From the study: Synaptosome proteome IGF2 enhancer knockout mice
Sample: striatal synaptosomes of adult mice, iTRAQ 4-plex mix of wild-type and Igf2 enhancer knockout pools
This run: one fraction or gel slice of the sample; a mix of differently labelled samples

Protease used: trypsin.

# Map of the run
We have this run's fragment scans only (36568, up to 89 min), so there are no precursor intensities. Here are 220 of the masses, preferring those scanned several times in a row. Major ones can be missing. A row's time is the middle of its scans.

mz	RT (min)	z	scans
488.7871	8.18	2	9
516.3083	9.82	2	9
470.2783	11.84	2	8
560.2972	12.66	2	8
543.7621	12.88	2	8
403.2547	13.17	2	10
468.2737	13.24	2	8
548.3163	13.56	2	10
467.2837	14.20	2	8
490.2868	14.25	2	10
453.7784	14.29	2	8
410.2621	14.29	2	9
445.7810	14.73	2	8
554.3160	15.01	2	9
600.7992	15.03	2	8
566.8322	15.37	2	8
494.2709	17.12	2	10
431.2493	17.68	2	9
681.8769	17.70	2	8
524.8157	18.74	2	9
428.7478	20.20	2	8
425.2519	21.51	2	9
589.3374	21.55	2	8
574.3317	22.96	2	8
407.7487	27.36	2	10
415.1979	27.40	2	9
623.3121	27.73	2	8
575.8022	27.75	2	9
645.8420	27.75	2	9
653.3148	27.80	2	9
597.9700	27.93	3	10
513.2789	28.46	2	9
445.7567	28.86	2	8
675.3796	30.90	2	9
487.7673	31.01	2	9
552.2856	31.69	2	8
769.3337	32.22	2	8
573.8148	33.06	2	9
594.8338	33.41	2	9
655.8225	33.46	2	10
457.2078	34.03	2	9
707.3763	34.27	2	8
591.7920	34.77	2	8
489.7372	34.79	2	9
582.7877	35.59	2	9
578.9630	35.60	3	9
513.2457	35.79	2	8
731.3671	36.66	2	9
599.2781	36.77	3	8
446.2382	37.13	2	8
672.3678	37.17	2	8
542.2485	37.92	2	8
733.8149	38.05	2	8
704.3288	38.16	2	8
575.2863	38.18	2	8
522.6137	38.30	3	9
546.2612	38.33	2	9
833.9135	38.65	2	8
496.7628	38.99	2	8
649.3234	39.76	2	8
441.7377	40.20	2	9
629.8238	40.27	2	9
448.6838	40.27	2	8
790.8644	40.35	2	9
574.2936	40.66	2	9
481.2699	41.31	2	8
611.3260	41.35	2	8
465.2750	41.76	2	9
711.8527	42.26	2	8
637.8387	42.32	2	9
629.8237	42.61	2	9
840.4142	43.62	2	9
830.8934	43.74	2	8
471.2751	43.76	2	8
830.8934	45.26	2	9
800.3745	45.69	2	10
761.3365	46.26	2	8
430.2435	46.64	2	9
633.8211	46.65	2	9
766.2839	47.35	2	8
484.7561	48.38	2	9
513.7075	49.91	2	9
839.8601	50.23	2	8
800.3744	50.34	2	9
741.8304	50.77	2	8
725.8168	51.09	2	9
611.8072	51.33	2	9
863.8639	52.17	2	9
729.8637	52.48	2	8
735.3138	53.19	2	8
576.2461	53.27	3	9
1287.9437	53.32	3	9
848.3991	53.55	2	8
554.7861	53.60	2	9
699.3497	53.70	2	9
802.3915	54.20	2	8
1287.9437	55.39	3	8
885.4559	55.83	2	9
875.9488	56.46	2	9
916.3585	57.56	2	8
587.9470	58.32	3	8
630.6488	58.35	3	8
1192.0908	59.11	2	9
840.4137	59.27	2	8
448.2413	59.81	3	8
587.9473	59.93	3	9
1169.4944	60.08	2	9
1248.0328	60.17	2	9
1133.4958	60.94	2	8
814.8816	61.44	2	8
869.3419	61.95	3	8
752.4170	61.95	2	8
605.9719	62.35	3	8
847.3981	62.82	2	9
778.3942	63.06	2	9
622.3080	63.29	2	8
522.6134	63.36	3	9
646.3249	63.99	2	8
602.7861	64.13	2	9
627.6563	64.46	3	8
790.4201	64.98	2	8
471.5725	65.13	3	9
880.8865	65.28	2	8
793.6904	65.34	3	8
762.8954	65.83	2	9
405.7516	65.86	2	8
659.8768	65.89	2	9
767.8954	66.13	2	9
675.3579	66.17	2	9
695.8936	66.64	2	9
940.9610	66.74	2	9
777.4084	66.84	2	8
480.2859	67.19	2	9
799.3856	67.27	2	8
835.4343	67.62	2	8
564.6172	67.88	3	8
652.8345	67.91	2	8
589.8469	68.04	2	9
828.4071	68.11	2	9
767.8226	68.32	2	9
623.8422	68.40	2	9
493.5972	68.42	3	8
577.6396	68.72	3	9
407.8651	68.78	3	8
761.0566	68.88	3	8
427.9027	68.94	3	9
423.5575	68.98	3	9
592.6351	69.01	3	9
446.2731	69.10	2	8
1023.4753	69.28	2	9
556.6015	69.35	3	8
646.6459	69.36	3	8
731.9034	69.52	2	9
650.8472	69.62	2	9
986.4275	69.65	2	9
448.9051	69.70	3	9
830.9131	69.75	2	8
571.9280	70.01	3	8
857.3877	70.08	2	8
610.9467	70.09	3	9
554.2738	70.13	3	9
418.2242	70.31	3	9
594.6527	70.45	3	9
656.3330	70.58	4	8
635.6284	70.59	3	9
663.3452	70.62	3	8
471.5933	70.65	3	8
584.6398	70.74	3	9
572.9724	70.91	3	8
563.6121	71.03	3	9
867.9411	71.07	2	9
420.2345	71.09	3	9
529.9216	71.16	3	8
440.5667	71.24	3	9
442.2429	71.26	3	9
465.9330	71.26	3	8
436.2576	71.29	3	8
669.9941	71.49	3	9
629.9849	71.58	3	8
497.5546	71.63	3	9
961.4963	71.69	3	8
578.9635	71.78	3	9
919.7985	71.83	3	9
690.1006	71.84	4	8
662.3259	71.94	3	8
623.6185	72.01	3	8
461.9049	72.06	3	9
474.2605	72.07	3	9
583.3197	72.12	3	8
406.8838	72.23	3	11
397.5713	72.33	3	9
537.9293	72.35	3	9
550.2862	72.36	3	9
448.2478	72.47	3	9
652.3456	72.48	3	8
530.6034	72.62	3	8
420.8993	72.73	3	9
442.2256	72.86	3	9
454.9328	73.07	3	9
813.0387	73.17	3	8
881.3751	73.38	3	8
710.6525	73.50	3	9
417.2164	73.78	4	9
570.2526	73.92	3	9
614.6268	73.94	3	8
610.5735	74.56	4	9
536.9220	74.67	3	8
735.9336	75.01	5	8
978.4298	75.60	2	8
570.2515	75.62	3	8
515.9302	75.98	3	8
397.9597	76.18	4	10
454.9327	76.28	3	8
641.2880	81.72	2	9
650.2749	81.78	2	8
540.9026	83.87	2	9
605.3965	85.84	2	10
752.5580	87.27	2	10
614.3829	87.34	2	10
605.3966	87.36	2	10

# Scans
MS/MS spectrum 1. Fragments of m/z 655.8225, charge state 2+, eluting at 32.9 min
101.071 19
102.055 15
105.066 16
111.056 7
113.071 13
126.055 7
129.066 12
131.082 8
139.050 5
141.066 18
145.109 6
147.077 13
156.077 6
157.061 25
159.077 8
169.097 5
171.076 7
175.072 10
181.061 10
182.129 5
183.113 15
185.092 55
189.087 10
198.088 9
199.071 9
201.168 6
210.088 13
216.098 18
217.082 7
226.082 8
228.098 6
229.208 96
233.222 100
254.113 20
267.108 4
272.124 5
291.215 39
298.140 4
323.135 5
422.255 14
Proposed sequence: [Acetyl]-AASSSQVSEMK[iTRAQ4plex]
How sure: strong, 90%
Protein: Proline-rich transmembrane protein 2 (Prrt2, E9PUL5)
Explained peaks: b2 (185.092), y1 (291.215), b3-H2O (254.113), imm. Q (101.071), imm. E (102.055), y2 (422.255), whole tag (145.109), b3 (272.124)

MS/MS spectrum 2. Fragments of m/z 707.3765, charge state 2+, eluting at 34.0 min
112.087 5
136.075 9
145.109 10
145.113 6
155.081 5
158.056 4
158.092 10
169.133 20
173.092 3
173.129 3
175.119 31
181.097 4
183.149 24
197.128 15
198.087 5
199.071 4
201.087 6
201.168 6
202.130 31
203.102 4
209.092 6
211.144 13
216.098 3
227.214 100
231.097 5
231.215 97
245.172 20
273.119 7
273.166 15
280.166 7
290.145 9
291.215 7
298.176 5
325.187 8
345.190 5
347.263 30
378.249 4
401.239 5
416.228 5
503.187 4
Proposed sequence: [iTRAQ4plex]-GAPLNTPVTEDR
How sure: strong, 90%
Protein: Electron transfer flavoprotein-ubiquinone oxidoreductase, mitochondrial (Etfdh, Q921G7)
Explained peaks: y1 (175.119), b1 (202.130), a2 (245.172), b2 (273.166), whole tag (145.109), y1-NH3 (158.092), y2 (290.145), internal PLN (325.187), internal TPV-H2O (280.166), y2-NH3 (273.119), imm. R-NH3 (112.087), internal TPV (298.176)

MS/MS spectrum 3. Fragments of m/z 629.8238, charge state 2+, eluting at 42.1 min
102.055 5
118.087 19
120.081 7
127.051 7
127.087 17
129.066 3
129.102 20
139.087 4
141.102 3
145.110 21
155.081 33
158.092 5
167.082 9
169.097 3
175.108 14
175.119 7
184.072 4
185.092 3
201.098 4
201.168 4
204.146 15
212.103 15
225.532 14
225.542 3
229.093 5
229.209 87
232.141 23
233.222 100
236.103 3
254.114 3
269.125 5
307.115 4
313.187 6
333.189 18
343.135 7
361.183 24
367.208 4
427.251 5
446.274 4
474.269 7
Proposed sequence: [iTRAQ4plex]-SELPSSAPGGGGV
How sure: strong, 90%
Protein: FXYD domain-containing ion transport regulator 7 (Fxyd7, P59648)
Explained peaks: b2 (361.183), b1 (232.141), whole tag (145.110), y1 (118.087), a2 (333.189), internal PGG (212.103), a1 (204.146), y2 (175.108), b3 (474.269), internal GGGG (229.093), imm. E (102.055), internal PGGG (269.125), a3 (446.274)

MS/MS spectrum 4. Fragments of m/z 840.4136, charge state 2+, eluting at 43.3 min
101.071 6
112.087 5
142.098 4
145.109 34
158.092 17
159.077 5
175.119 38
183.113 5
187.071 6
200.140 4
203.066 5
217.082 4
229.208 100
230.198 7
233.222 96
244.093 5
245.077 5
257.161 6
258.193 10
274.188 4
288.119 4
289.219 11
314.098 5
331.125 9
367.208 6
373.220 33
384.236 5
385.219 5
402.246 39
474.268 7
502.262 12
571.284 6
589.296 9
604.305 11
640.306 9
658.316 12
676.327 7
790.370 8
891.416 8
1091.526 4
Proposed sequence: [iTRAQ4plex]-IDESSLTGESDQVR
How sure: very strong, 99%
Protein: Plasma membrane calcium-transporting ATPase 2 (Atp2b2, Q9R0K7)
Explained peaks: y3 (402.246), y1 (175.119), whole tag (145.109), b2 (373.220), y1-NH3 (158.092), b3 (502.262), b5-H2O (658.316), y5 (604.305), b1 (258.193), internal SDQ (331.125), b4 (589.296), y8 (891.416), y7 (790.370), a3 (474.268), b5 (676.327), a1 (230.198), imm. Q (101.071), b4-H2O (571.284), internal GE (187.071), y2-NH3 (257.161), y3-NH3 (385.219), internal TG (159.077), internal DE (245.077), y3-H2O (384.236), internal DQ (244.093), internal SD (203.066), imm. R-NH3 (112.087), internal TGE (288.119), y10 (1091.526), y2 (274.188), internal ES (217.082)

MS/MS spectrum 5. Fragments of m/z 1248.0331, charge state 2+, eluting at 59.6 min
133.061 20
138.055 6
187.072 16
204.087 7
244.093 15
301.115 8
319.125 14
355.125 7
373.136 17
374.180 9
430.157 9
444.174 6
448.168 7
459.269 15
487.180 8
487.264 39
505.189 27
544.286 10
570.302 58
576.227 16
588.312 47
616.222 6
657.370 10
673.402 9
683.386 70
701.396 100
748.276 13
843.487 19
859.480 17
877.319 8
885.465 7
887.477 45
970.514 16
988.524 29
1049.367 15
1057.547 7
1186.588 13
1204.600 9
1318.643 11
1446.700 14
Proposed sequence: [iTRAQ4plex]-DNLTLWTSENQGDEGDAGEGEN
How sure: very strong, 99%
Protein: 14-3-3 protein beta/alpha (Ywhab, Q9CQV8)
Explained peaks: b5 (701.396), b5-H2O (683.386), b4-H2O (570.302), b4 (588.312), b6 (887.477), b3 (487.264), b7 (988.524), y5 (505.189), y1 (133.061), a6 (859.480), internal EGDA (373.136), internal EG (187.072), b7-H2O (970.514), y6 (576.227), y11 (1049.367), a3 (459.269), y2-H2O (244.093), b11 (1446.700), y3 (319.125), y8 (748.276), b9-H2O (1186.588), b10 (1318.643), y4-H2O (430.157), b9 (1204.600), b2 (374.180), a5 (673.402), y5-H2O (487.180), y9 (877.319), y3-H2O (301.115), y4 (448.168), b8-H2O (1057.547)

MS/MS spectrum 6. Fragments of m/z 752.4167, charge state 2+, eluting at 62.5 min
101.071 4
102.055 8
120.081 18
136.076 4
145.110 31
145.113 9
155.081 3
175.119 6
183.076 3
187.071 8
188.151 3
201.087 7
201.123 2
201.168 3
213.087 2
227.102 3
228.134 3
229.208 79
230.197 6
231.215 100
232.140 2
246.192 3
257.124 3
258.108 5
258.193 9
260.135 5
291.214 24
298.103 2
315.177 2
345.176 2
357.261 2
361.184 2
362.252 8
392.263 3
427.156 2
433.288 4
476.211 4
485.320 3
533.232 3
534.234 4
Proposed sequence: [iTRAQ4plex]-IVQAEGEAEAAK[iTRAQ4plex]
How sure: strong, 90%
Protein: Prohibitin-2 (Phb2, O35129)
Explained peaks: whole tag (145.110), y1 (291.214), b1 (258.193), y2 (362.252), imm. E (102.055), a1 (230.197), y3 (433.288), imm. Q (101.071), b3 (485.320), b2 (357.261)

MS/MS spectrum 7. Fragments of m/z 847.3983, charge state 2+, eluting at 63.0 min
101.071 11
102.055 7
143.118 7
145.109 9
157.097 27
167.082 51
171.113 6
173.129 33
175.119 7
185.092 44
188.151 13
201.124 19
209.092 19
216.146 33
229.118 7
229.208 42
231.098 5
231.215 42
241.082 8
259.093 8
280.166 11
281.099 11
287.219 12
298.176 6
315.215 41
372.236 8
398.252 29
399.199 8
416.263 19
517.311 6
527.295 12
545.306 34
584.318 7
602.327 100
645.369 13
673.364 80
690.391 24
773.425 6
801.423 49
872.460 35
Proposed sequence: [iTRAQ4plex]-AVTEGAQAVEEPSIC[Methylthio]
How sure: very strong, 99%
Protein: NADH-ubiquinone oxidoreductase 75 kDa subunit, mitochondrial (Ndufs1, Q91VD9)
Explained peaks: b5 (602.327), b6 (673.364), internal PS-H2O (167.082), b7 (801.423), internal PS (185.092), b2 (315.215), b8 (872.460), b4 (545.306), internal VT-CO (173.129), b1 (216.146), b3-H2O (398.252), internal PS-CO (157.097), b3 (416.263), internal VT (201.124), a1 (188.151), a6 (645.369), b4-H2O (527.295), a2 (287.219), internal PSI-H2O (280.166), y2 (281.099), imm. Q (101.071), whole tag (145.109), internal EE (259.093), internal EE-H2O (241.082), imm. E (102.055), b5-H2O (584.318), internal VE (229.118), internal AV-CO (143.118), a7 (773.425), internal AV (171.113), a4 (517.311), internal PSI (298.176), internal TE (231.098)

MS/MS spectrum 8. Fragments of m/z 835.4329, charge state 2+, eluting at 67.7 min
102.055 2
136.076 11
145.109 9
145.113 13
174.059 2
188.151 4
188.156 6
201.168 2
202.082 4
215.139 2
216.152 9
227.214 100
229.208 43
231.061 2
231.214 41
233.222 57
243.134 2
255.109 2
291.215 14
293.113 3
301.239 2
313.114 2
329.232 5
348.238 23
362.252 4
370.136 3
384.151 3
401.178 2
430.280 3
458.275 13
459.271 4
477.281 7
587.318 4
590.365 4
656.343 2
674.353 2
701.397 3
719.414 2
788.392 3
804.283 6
Proposed sequence: [iTRAQ4plex]-ALEESNYELEGK[iTRAQ4plex]
How sure: very strong, 99%
Protein: Keratin, type I cytoskeletal 10 (KRT10, P13645, Homo sapiens) (or a close relative), a common contaminant
Explained peaks: y2 (348.238), y1 (291.215), b3 (458.275), imm. Y (136.076), whole tag (145.109), y3 (477.281), b2 (329.232), b4 (587.318), y4 (590.365), a1 (188.151), y3-H2O (459.271), a3 (430.280), b6 (788.392), y5-H2O (701.397), imm. E (102.055), y5 (719.414), b5 (674.353), b5-H2O (656.343), a2 (301.239)

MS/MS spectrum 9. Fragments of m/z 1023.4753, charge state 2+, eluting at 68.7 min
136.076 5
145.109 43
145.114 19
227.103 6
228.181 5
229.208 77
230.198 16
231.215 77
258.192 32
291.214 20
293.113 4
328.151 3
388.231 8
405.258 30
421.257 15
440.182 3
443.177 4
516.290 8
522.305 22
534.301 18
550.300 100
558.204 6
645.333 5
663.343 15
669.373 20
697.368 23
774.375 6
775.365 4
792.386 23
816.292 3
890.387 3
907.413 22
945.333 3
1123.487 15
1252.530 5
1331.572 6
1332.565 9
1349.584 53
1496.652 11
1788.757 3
Proposed sequence: [iTRAQ4plex]-IYEFPETDDEEENK[iTRAQ4plex]
How sure: very strong, 99%
Protein: Septin-7 (Septin7, O55131)
Explained peaks: b3 (550.300), y10 (1349.584), whole tag (145.109), b1 (258.192), y2 (405.258), b4 (697.368), y5 (792.386), a3 (522.305), y6 (907.413), y1 (291.214), a4 (669.373), y3 (534.301), a1 (230.198), y8 (1123.487), y4 (663.343), b2 (421.257), y11 (1496.652), y10-NH3 (1332.565), y3-H2O (516.290), y2-NH3 (388.231), y10-H2O (1331.572), internal PE (227.103), y5-H2O (774.375), internal PETDD (558.204), y4-H2O (645.333), y9 (1252.530), imm. Y (136.076), internal YE (293.113), internal PETD (443.177), y5-NH3 (775.365), internal YEF (440.182), y6-NH3 (890.387), internal PET (328.151), y13 (1788.757)

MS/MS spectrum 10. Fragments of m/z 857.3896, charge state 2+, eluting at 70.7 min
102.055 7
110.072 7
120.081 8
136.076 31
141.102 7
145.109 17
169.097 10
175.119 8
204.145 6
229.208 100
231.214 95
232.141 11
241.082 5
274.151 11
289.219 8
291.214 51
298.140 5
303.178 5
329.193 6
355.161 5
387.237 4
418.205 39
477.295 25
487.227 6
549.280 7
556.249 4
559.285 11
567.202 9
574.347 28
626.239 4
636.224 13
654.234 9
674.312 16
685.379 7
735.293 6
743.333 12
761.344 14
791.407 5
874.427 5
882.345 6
Proposed sequence: [iTRAQ4plex]-SADC[Methylthio]SVEEEPWK[iTRAQ4plex]
How sure: very strong, 99%
Protein: Excitatory amino acid transporter 2 (Slc1a2, P43006)
Explained peaks: y1 (291.214), b3 (418.205), y3 (574.347), y2 (477.295), whole tag (145.109), b5-H2O (636.224), b1 (232.141), b5 (654.234), b4 (567.202), imm. E (102.055), y4-H2O (685.379), a1 (204.145), b7 (882.345), b6-H2O (735.293), b2 (303.178), a5 (626.239)

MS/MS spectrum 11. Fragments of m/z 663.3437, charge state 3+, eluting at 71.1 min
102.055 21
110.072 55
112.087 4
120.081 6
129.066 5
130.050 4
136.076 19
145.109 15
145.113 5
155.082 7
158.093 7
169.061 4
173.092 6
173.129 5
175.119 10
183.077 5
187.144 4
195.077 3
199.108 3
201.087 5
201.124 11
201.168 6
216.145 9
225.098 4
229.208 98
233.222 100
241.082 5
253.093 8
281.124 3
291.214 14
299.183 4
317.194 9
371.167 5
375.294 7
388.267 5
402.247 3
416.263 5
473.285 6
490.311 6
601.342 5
Proposed sequence: [iTRAQ4plex]-ATVGQAEEATIDHTEK[iTRAQ4plex]
How sure: strong, 90%
Protein: A-kinase anchor protein 5 (Akap5, D3YVF0)
Explained peaks: imm. H (110.072), imm. E (102.055), whole tag (145.109), y1 (291.214), b2 (317.194), b1 (216.145), b4 (473.285), b5 (601.342), a3 (388.267), b3 (416.263), b2-H2O (299.183), y2-H2O (402.247)

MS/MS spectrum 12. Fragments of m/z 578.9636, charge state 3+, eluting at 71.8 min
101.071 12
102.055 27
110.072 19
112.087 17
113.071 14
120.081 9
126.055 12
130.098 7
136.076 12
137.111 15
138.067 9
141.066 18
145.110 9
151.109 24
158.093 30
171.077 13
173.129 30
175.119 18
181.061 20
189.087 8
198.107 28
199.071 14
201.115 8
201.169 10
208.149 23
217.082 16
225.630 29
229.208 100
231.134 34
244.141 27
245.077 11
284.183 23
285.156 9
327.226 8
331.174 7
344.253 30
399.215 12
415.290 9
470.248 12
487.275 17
Proposed sequence: [iTRAQ4plex]-RADQLADESLESTR
How sure: weak, 60%
Protein: Synaptosomal-associated protein 25 (Snap25, P60879), if the peptide is right
Explained peaks: a2 (344.253), y1-NH3 (158.093), imm. E (102.055), b3++ (244.141), b1++ (151.109), y1 (175.119), b3 (487.275), imm. R-NH3 (112.087), b3-NH3 (470.248), imm. Q (101.071), whole tag (145.110)

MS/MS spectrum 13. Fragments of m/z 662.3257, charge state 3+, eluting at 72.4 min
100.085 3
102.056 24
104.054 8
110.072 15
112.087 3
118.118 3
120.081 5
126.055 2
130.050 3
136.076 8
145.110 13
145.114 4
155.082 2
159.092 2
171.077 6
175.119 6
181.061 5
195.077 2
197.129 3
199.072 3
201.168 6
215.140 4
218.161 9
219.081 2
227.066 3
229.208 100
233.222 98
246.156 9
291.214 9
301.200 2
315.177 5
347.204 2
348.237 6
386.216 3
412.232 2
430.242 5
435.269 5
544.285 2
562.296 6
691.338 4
Proposed sequence: [iTRAQ4plex]-TTTNEELEDMLESGK[iTRAQ4plex]
How sure: very strong, 99%
Protein: Syntaxin-1B (Stx1b, P61264)
Explained peaks: imm. E (102.056), whole tag (145.110), a1 (218.161), b1 (246.156), y1 (291.214), imm. M (104.054), b4 (562.296), y2 (348.237), y3 (435.269), b3-H2O (430.242), b5 (691.338), b2 (347.204), b4-H2O (544.285)

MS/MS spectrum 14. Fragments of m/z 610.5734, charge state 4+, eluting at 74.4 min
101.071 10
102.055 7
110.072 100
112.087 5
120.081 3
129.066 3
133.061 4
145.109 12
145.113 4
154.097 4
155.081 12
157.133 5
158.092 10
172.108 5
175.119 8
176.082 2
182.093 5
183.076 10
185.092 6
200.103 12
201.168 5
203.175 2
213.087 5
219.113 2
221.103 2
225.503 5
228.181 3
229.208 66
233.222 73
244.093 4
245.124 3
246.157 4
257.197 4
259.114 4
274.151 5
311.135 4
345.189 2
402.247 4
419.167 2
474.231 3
Proposed sequence: [iTRAQ4plex]-EAEK[iTRAQ4plex]LESEHPDQAQAILSR
How sure: weak, 60%
Protein: Spectrin beta chain, non-erythrocytic 1 (Sptbn1, Q62261), if the peptide is right
Explained peaks: imm. H (110.072), whole tag (145.109), y1-NH3 (158.092), imm. Q (101.071), y1 (175.119), imm. E (102.055), b1 (274.151), imm. R-NH3 (112.087), a1 (246.157), y2-NH3 (245.124), b3 (474.231), b2 (345.189)

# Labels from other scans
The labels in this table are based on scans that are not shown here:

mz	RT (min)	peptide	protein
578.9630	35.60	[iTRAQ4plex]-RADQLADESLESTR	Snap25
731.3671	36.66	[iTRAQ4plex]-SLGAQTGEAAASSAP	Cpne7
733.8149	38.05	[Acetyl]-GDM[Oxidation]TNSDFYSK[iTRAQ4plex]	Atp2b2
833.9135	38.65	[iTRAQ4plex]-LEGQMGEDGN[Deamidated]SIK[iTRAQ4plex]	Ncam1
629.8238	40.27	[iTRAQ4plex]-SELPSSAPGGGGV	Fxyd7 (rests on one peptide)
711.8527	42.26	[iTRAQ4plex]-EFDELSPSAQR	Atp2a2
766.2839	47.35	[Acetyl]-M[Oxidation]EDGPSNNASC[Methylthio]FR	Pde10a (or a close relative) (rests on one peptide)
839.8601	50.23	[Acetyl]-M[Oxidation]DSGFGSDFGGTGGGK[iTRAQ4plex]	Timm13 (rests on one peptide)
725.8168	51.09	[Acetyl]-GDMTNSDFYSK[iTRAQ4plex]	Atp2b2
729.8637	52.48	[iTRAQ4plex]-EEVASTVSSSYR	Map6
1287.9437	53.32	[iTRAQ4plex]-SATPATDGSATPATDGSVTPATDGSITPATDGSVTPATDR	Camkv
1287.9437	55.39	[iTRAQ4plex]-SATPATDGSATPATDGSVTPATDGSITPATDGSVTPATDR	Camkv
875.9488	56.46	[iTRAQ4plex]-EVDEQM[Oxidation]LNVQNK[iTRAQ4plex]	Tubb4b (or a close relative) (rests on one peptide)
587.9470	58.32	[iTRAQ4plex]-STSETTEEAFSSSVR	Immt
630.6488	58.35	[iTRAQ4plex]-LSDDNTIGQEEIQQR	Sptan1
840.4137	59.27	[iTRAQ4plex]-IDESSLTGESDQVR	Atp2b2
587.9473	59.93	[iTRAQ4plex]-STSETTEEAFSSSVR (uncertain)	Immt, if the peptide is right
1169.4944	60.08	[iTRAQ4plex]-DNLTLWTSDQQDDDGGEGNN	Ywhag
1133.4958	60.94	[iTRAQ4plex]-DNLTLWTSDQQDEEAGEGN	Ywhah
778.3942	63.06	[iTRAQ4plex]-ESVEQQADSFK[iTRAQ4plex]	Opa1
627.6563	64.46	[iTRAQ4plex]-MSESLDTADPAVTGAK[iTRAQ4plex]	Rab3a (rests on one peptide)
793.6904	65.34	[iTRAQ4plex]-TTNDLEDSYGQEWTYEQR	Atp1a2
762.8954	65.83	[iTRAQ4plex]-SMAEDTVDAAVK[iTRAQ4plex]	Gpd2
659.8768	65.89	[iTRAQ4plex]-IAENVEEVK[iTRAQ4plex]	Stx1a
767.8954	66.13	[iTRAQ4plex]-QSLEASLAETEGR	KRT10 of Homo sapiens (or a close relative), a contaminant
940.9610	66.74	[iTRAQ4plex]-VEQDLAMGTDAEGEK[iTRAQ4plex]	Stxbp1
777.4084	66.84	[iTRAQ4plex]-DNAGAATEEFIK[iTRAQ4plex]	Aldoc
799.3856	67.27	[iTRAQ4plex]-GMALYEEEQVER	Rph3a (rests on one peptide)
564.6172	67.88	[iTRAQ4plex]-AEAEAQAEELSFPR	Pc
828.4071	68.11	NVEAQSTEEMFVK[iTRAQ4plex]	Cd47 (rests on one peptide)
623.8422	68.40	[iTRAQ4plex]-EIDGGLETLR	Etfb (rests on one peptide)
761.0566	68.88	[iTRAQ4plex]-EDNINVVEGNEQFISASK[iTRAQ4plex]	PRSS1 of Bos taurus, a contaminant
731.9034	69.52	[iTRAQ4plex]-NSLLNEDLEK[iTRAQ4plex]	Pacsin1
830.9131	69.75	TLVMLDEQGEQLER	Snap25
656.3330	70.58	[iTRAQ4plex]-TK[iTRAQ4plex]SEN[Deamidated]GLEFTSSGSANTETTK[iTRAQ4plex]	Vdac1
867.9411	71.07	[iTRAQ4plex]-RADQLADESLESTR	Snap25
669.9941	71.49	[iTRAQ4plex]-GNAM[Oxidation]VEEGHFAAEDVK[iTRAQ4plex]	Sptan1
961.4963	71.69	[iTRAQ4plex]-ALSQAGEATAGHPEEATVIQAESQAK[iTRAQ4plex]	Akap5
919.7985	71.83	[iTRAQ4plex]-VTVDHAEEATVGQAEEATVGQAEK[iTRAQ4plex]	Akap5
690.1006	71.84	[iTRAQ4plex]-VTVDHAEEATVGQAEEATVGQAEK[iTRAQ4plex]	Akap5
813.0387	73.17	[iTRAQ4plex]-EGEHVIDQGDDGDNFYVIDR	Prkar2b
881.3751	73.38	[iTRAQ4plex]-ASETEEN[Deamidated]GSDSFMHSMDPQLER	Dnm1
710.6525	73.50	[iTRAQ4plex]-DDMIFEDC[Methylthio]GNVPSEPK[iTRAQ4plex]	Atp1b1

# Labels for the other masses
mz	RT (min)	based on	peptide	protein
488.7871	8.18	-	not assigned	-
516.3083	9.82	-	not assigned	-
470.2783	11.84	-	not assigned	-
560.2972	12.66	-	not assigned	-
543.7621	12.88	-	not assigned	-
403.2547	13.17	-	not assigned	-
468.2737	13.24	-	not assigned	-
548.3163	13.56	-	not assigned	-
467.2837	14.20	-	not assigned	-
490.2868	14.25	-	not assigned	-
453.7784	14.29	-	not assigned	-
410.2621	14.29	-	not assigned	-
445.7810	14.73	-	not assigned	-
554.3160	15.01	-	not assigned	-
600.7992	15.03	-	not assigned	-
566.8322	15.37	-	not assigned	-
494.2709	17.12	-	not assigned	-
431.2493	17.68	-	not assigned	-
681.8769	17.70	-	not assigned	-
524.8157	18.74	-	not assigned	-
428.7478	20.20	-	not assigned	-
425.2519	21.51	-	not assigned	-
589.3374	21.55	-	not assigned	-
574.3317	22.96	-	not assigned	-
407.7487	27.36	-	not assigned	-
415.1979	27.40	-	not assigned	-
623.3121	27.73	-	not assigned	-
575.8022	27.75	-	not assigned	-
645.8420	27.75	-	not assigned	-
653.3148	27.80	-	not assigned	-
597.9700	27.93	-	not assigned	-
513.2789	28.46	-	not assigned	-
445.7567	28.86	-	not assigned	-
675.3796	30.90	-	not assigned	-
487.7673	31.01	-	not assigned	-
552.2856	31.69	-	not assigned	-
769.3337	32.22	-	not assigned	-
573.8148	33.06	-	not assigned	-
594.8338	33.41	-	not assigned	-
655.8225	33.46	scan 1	[Acetyl]-AASSSQVSEMK[iTRAQ4plex]	Prrt2
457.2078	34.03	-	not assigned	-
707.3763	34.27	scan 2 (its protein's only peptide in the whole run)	[iTRAQ4plex]-GAPLNTPVTEDR	Etfdh (rests on one peptide)
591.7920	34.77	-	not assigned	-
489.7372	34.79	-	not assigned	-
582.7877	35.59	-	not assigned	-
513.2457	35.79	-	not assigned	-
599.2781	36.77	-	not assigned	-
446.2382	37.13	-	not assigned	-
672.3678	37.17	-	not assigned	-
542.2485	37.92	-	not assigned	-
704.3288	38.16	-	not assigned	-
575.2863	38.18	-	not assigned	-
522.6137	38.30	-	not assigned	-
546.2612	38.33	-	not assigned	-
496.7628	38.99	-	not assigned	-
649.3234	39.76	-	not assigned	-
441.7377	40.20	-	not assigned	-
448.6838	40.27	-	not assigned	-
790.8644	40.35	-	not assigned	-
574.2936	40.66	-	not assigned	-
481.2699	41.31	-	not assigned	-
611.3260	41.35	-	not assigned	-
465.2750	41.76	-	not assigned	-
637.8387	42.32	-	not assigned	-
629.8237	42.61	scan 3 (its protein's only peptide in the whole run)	[iTRAQ4plex]-SELPSSAPGGGGV	Fxyd7 (rests on one peptide)
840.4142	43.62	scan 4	[iTRAQ4plex]-IDESSLTGESDQVR	Atp2b2
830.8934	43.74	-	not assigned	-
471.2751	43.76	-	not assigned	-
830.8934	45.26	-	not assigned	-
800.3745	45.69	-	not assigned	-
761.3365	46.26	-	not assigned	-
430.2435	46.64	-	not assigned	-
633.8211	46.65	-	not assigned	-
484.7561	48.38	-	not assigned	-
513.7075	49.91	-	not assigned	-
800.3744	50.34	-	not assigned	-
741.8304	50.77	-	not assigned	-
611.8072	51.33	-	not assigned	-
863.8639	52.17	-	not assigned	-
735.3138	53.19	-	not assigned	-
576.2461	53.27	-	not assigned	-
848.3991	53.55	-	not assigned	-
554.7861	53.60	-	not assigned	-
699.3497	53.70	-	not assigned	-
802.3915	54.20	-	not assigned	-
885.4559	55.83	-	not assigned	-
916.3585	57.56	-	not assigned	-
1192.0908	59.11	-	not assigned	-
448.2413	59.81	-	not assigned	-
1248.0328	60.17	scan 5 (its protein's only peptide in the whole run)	[iTRAQ4plex]-DNLTLWTSENQGDEGDAGEGEN	Ywhab (rests on one peptide)
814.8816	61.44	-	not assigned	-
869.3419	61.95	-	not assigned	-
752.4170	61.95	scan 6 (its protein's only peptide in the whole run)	[iTRAQ4plex]-IVQAEGEAEAAK[iTRAQ4plex]	Phb2 (rests on one peptide)
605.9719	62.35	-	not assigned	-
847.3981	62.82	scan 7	[iTRAQ4plex]-AVTEGAQAVEEPSIC[Methylthio]	Ndufs1
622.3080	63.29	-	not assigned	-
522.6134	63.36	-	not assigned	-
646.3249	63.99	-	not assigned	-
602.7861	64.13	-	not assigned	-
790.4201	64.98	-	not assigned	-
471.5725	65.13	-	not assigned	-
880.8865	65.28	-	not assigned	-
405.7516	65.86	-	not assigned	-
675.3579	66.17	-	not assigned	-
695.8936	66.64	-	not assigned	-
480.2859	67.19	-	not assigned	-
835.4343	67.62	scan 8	[iTRAQ4plex]-ALEESNYELEGK[iTRAQ4plex]	KRT10 of Homo sapiens (or a close relative), a contaminant
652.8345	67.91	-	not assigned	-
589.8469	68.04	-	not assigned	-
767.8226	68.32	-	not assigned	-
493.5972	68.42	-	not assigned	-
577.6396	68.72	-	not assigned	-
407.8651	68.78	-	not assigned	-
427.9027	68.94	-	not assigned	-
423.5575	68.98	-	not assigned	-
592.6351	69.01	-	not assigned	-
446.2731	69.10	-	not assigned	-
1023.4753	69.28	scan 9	[iTRAQ4plex]-IYEFPETDDEEENK[iTRAQ4plex]	Septin7
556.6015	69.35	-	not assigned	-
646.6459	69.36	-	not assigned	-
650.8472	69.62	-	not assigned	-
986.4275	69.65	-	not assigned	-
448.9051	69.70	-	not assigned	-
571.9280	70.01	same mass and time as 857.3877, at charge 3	[iTRAQ4plex]-SADC[Methylthio]SVEEEPWK[iTRAQ4plex]	Slc1a2
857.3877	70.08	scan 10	[iTRAQ4plex]-SADC[Methylthio]SVEEEPWK[iTRAQ4plex]	Slc1a2
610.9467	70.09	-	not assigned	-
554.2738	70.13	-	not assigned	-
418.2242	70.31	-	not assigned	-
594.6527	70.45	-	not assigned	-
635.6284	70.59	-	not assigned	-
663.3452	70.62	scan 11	[iTRAQ4plex]-ATVGQAEEATIDHTEK[iTRAQ4plex]	Akap5
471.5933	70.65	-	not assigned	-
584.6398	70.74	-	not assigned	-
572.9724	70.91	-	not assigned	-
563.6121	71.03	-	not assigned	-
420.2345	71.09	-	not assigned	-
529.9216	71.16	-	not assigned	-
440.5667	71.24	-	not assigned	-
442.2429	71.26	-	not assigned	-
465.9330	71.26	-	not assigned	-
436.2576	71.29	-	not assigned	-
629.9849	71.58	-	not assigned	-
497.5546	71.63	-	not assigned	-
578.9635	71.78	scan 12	[iTRAQ4plex]-RADQLADESLESTR (uncertain)	Snap25, if the peptide is right
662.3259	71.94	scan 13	[iTRAQ4plex]-TTTNEELEDMLESGK[iTRAQ4plex]	Stx1b
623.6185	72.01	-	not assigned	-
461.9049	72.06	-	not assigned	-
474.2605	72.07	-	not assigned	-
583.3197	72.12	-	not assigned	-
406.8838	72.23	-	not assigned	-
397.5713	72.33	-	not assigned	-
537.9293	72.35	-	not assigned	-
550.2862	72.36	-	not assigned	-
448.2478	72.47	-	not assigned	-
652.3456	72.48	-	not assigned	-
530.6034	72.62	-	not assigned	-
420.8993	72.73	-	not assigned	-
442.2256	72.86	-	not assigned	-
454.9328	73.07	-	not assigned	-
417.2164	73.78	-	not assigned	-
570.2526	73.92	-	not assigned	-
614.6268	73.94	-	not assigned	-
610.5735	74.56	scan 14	[iTRAQ4plex]-EAEK[iTRAQ4plex]LESEHPDQAQAILSR (uncertain)	Sptbn1, if the peptide is right
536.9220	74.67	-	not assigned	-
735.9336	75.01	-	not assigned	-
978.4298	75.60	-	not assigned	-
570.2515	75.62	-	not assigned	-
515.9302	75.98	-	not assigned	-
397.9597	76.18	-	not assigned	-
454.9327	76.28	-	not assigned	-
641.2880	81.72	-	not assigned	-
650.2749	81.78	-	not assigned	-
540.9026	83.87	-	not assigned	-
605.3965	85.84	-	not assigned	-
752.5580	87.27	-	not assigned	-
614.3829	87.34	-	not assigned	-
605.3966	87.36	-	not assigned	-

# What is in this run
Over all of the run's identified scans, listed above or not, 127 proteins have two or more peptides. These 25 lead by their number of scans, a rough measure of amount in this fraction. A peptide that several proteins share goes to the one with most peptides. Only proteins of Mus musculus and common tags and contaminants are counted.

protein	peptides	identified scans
Sodium/potassium-transporting ATPase subunit alpha-3 (Atp1a3, Q6PIC6)	6	239
Non-selective voltage-gated ion channel VDAC1 (Vdac1, Q60932)	4	163
Serine protease 1 (PRSS1, P00760, Bos taurus), a common contaminant	10	150
Plasma membrane calcium-transporting ATPase 1 (Atp2b1, G5E829)	9	147
Spectrin alpha chain, non-erythrocytic 1 (Sptan1, P16546)	13	109
Excitatory amino acid transporter 2 (Slc1a2, P43006)	8	106
Aconitate hydratase, mitochondrial (Aco2, Q99KI0)	3	98
Sodium/potassium-transporting ATPase subunit alpha-2 (Atp1a2, Q6PIE5)	4	96
14-3-3 protein gamma (Ywhag, P61982)	4	94
MICOS complex subunit Mic60 (Immt, Q8CAQ8)	6	93
Keratin, type I cytoskeletal 10 (KRT10, P13645, Homo sapiens), a common contaminant	4	93
Spectrin beta chain, non-erythrocytic 1 (Sptbn1, Q62261)	13	89
Synaptosomal-associated protein 25 (Snap25, P60879)	8	84
Dynamin-1 (Dnm1, P39053)	4	84
Synaptic vesicle glycoprotein 2B (Sv2b, Q8BG39)	2	81
Paralemmin-1 (Palm, Q9Z0P4)	2	80
Plasma membrane calcium-transporting ATPase 2 (Atp2b2, Q9R0K7)	6	79
Fructose-bisphosphate aldolase A (Aldoa, P05064)	4	79
A-kinase anchor protein 5 (Akap5, D3YVF0)	8	77
Septin-11 (Septin11, Q8C1B7)	3	68
ATP synthase F(1) complex subunit alpha, mitochondrial (Atp5f1a, Q03265)	2	68
Heat shock protein HSP 90-alpha (Hsp90aa1, P07901)	5	66
14-3-3 protein eta (Ywhah, P68510)	4	65
Sodium/potassium-transporting ATPase subunit beta-1 (Atp1b1, P14094)	4	63
Guanine nucleotide-binding protein G(o) subunit alpha (Gnao1, P18872)	2	60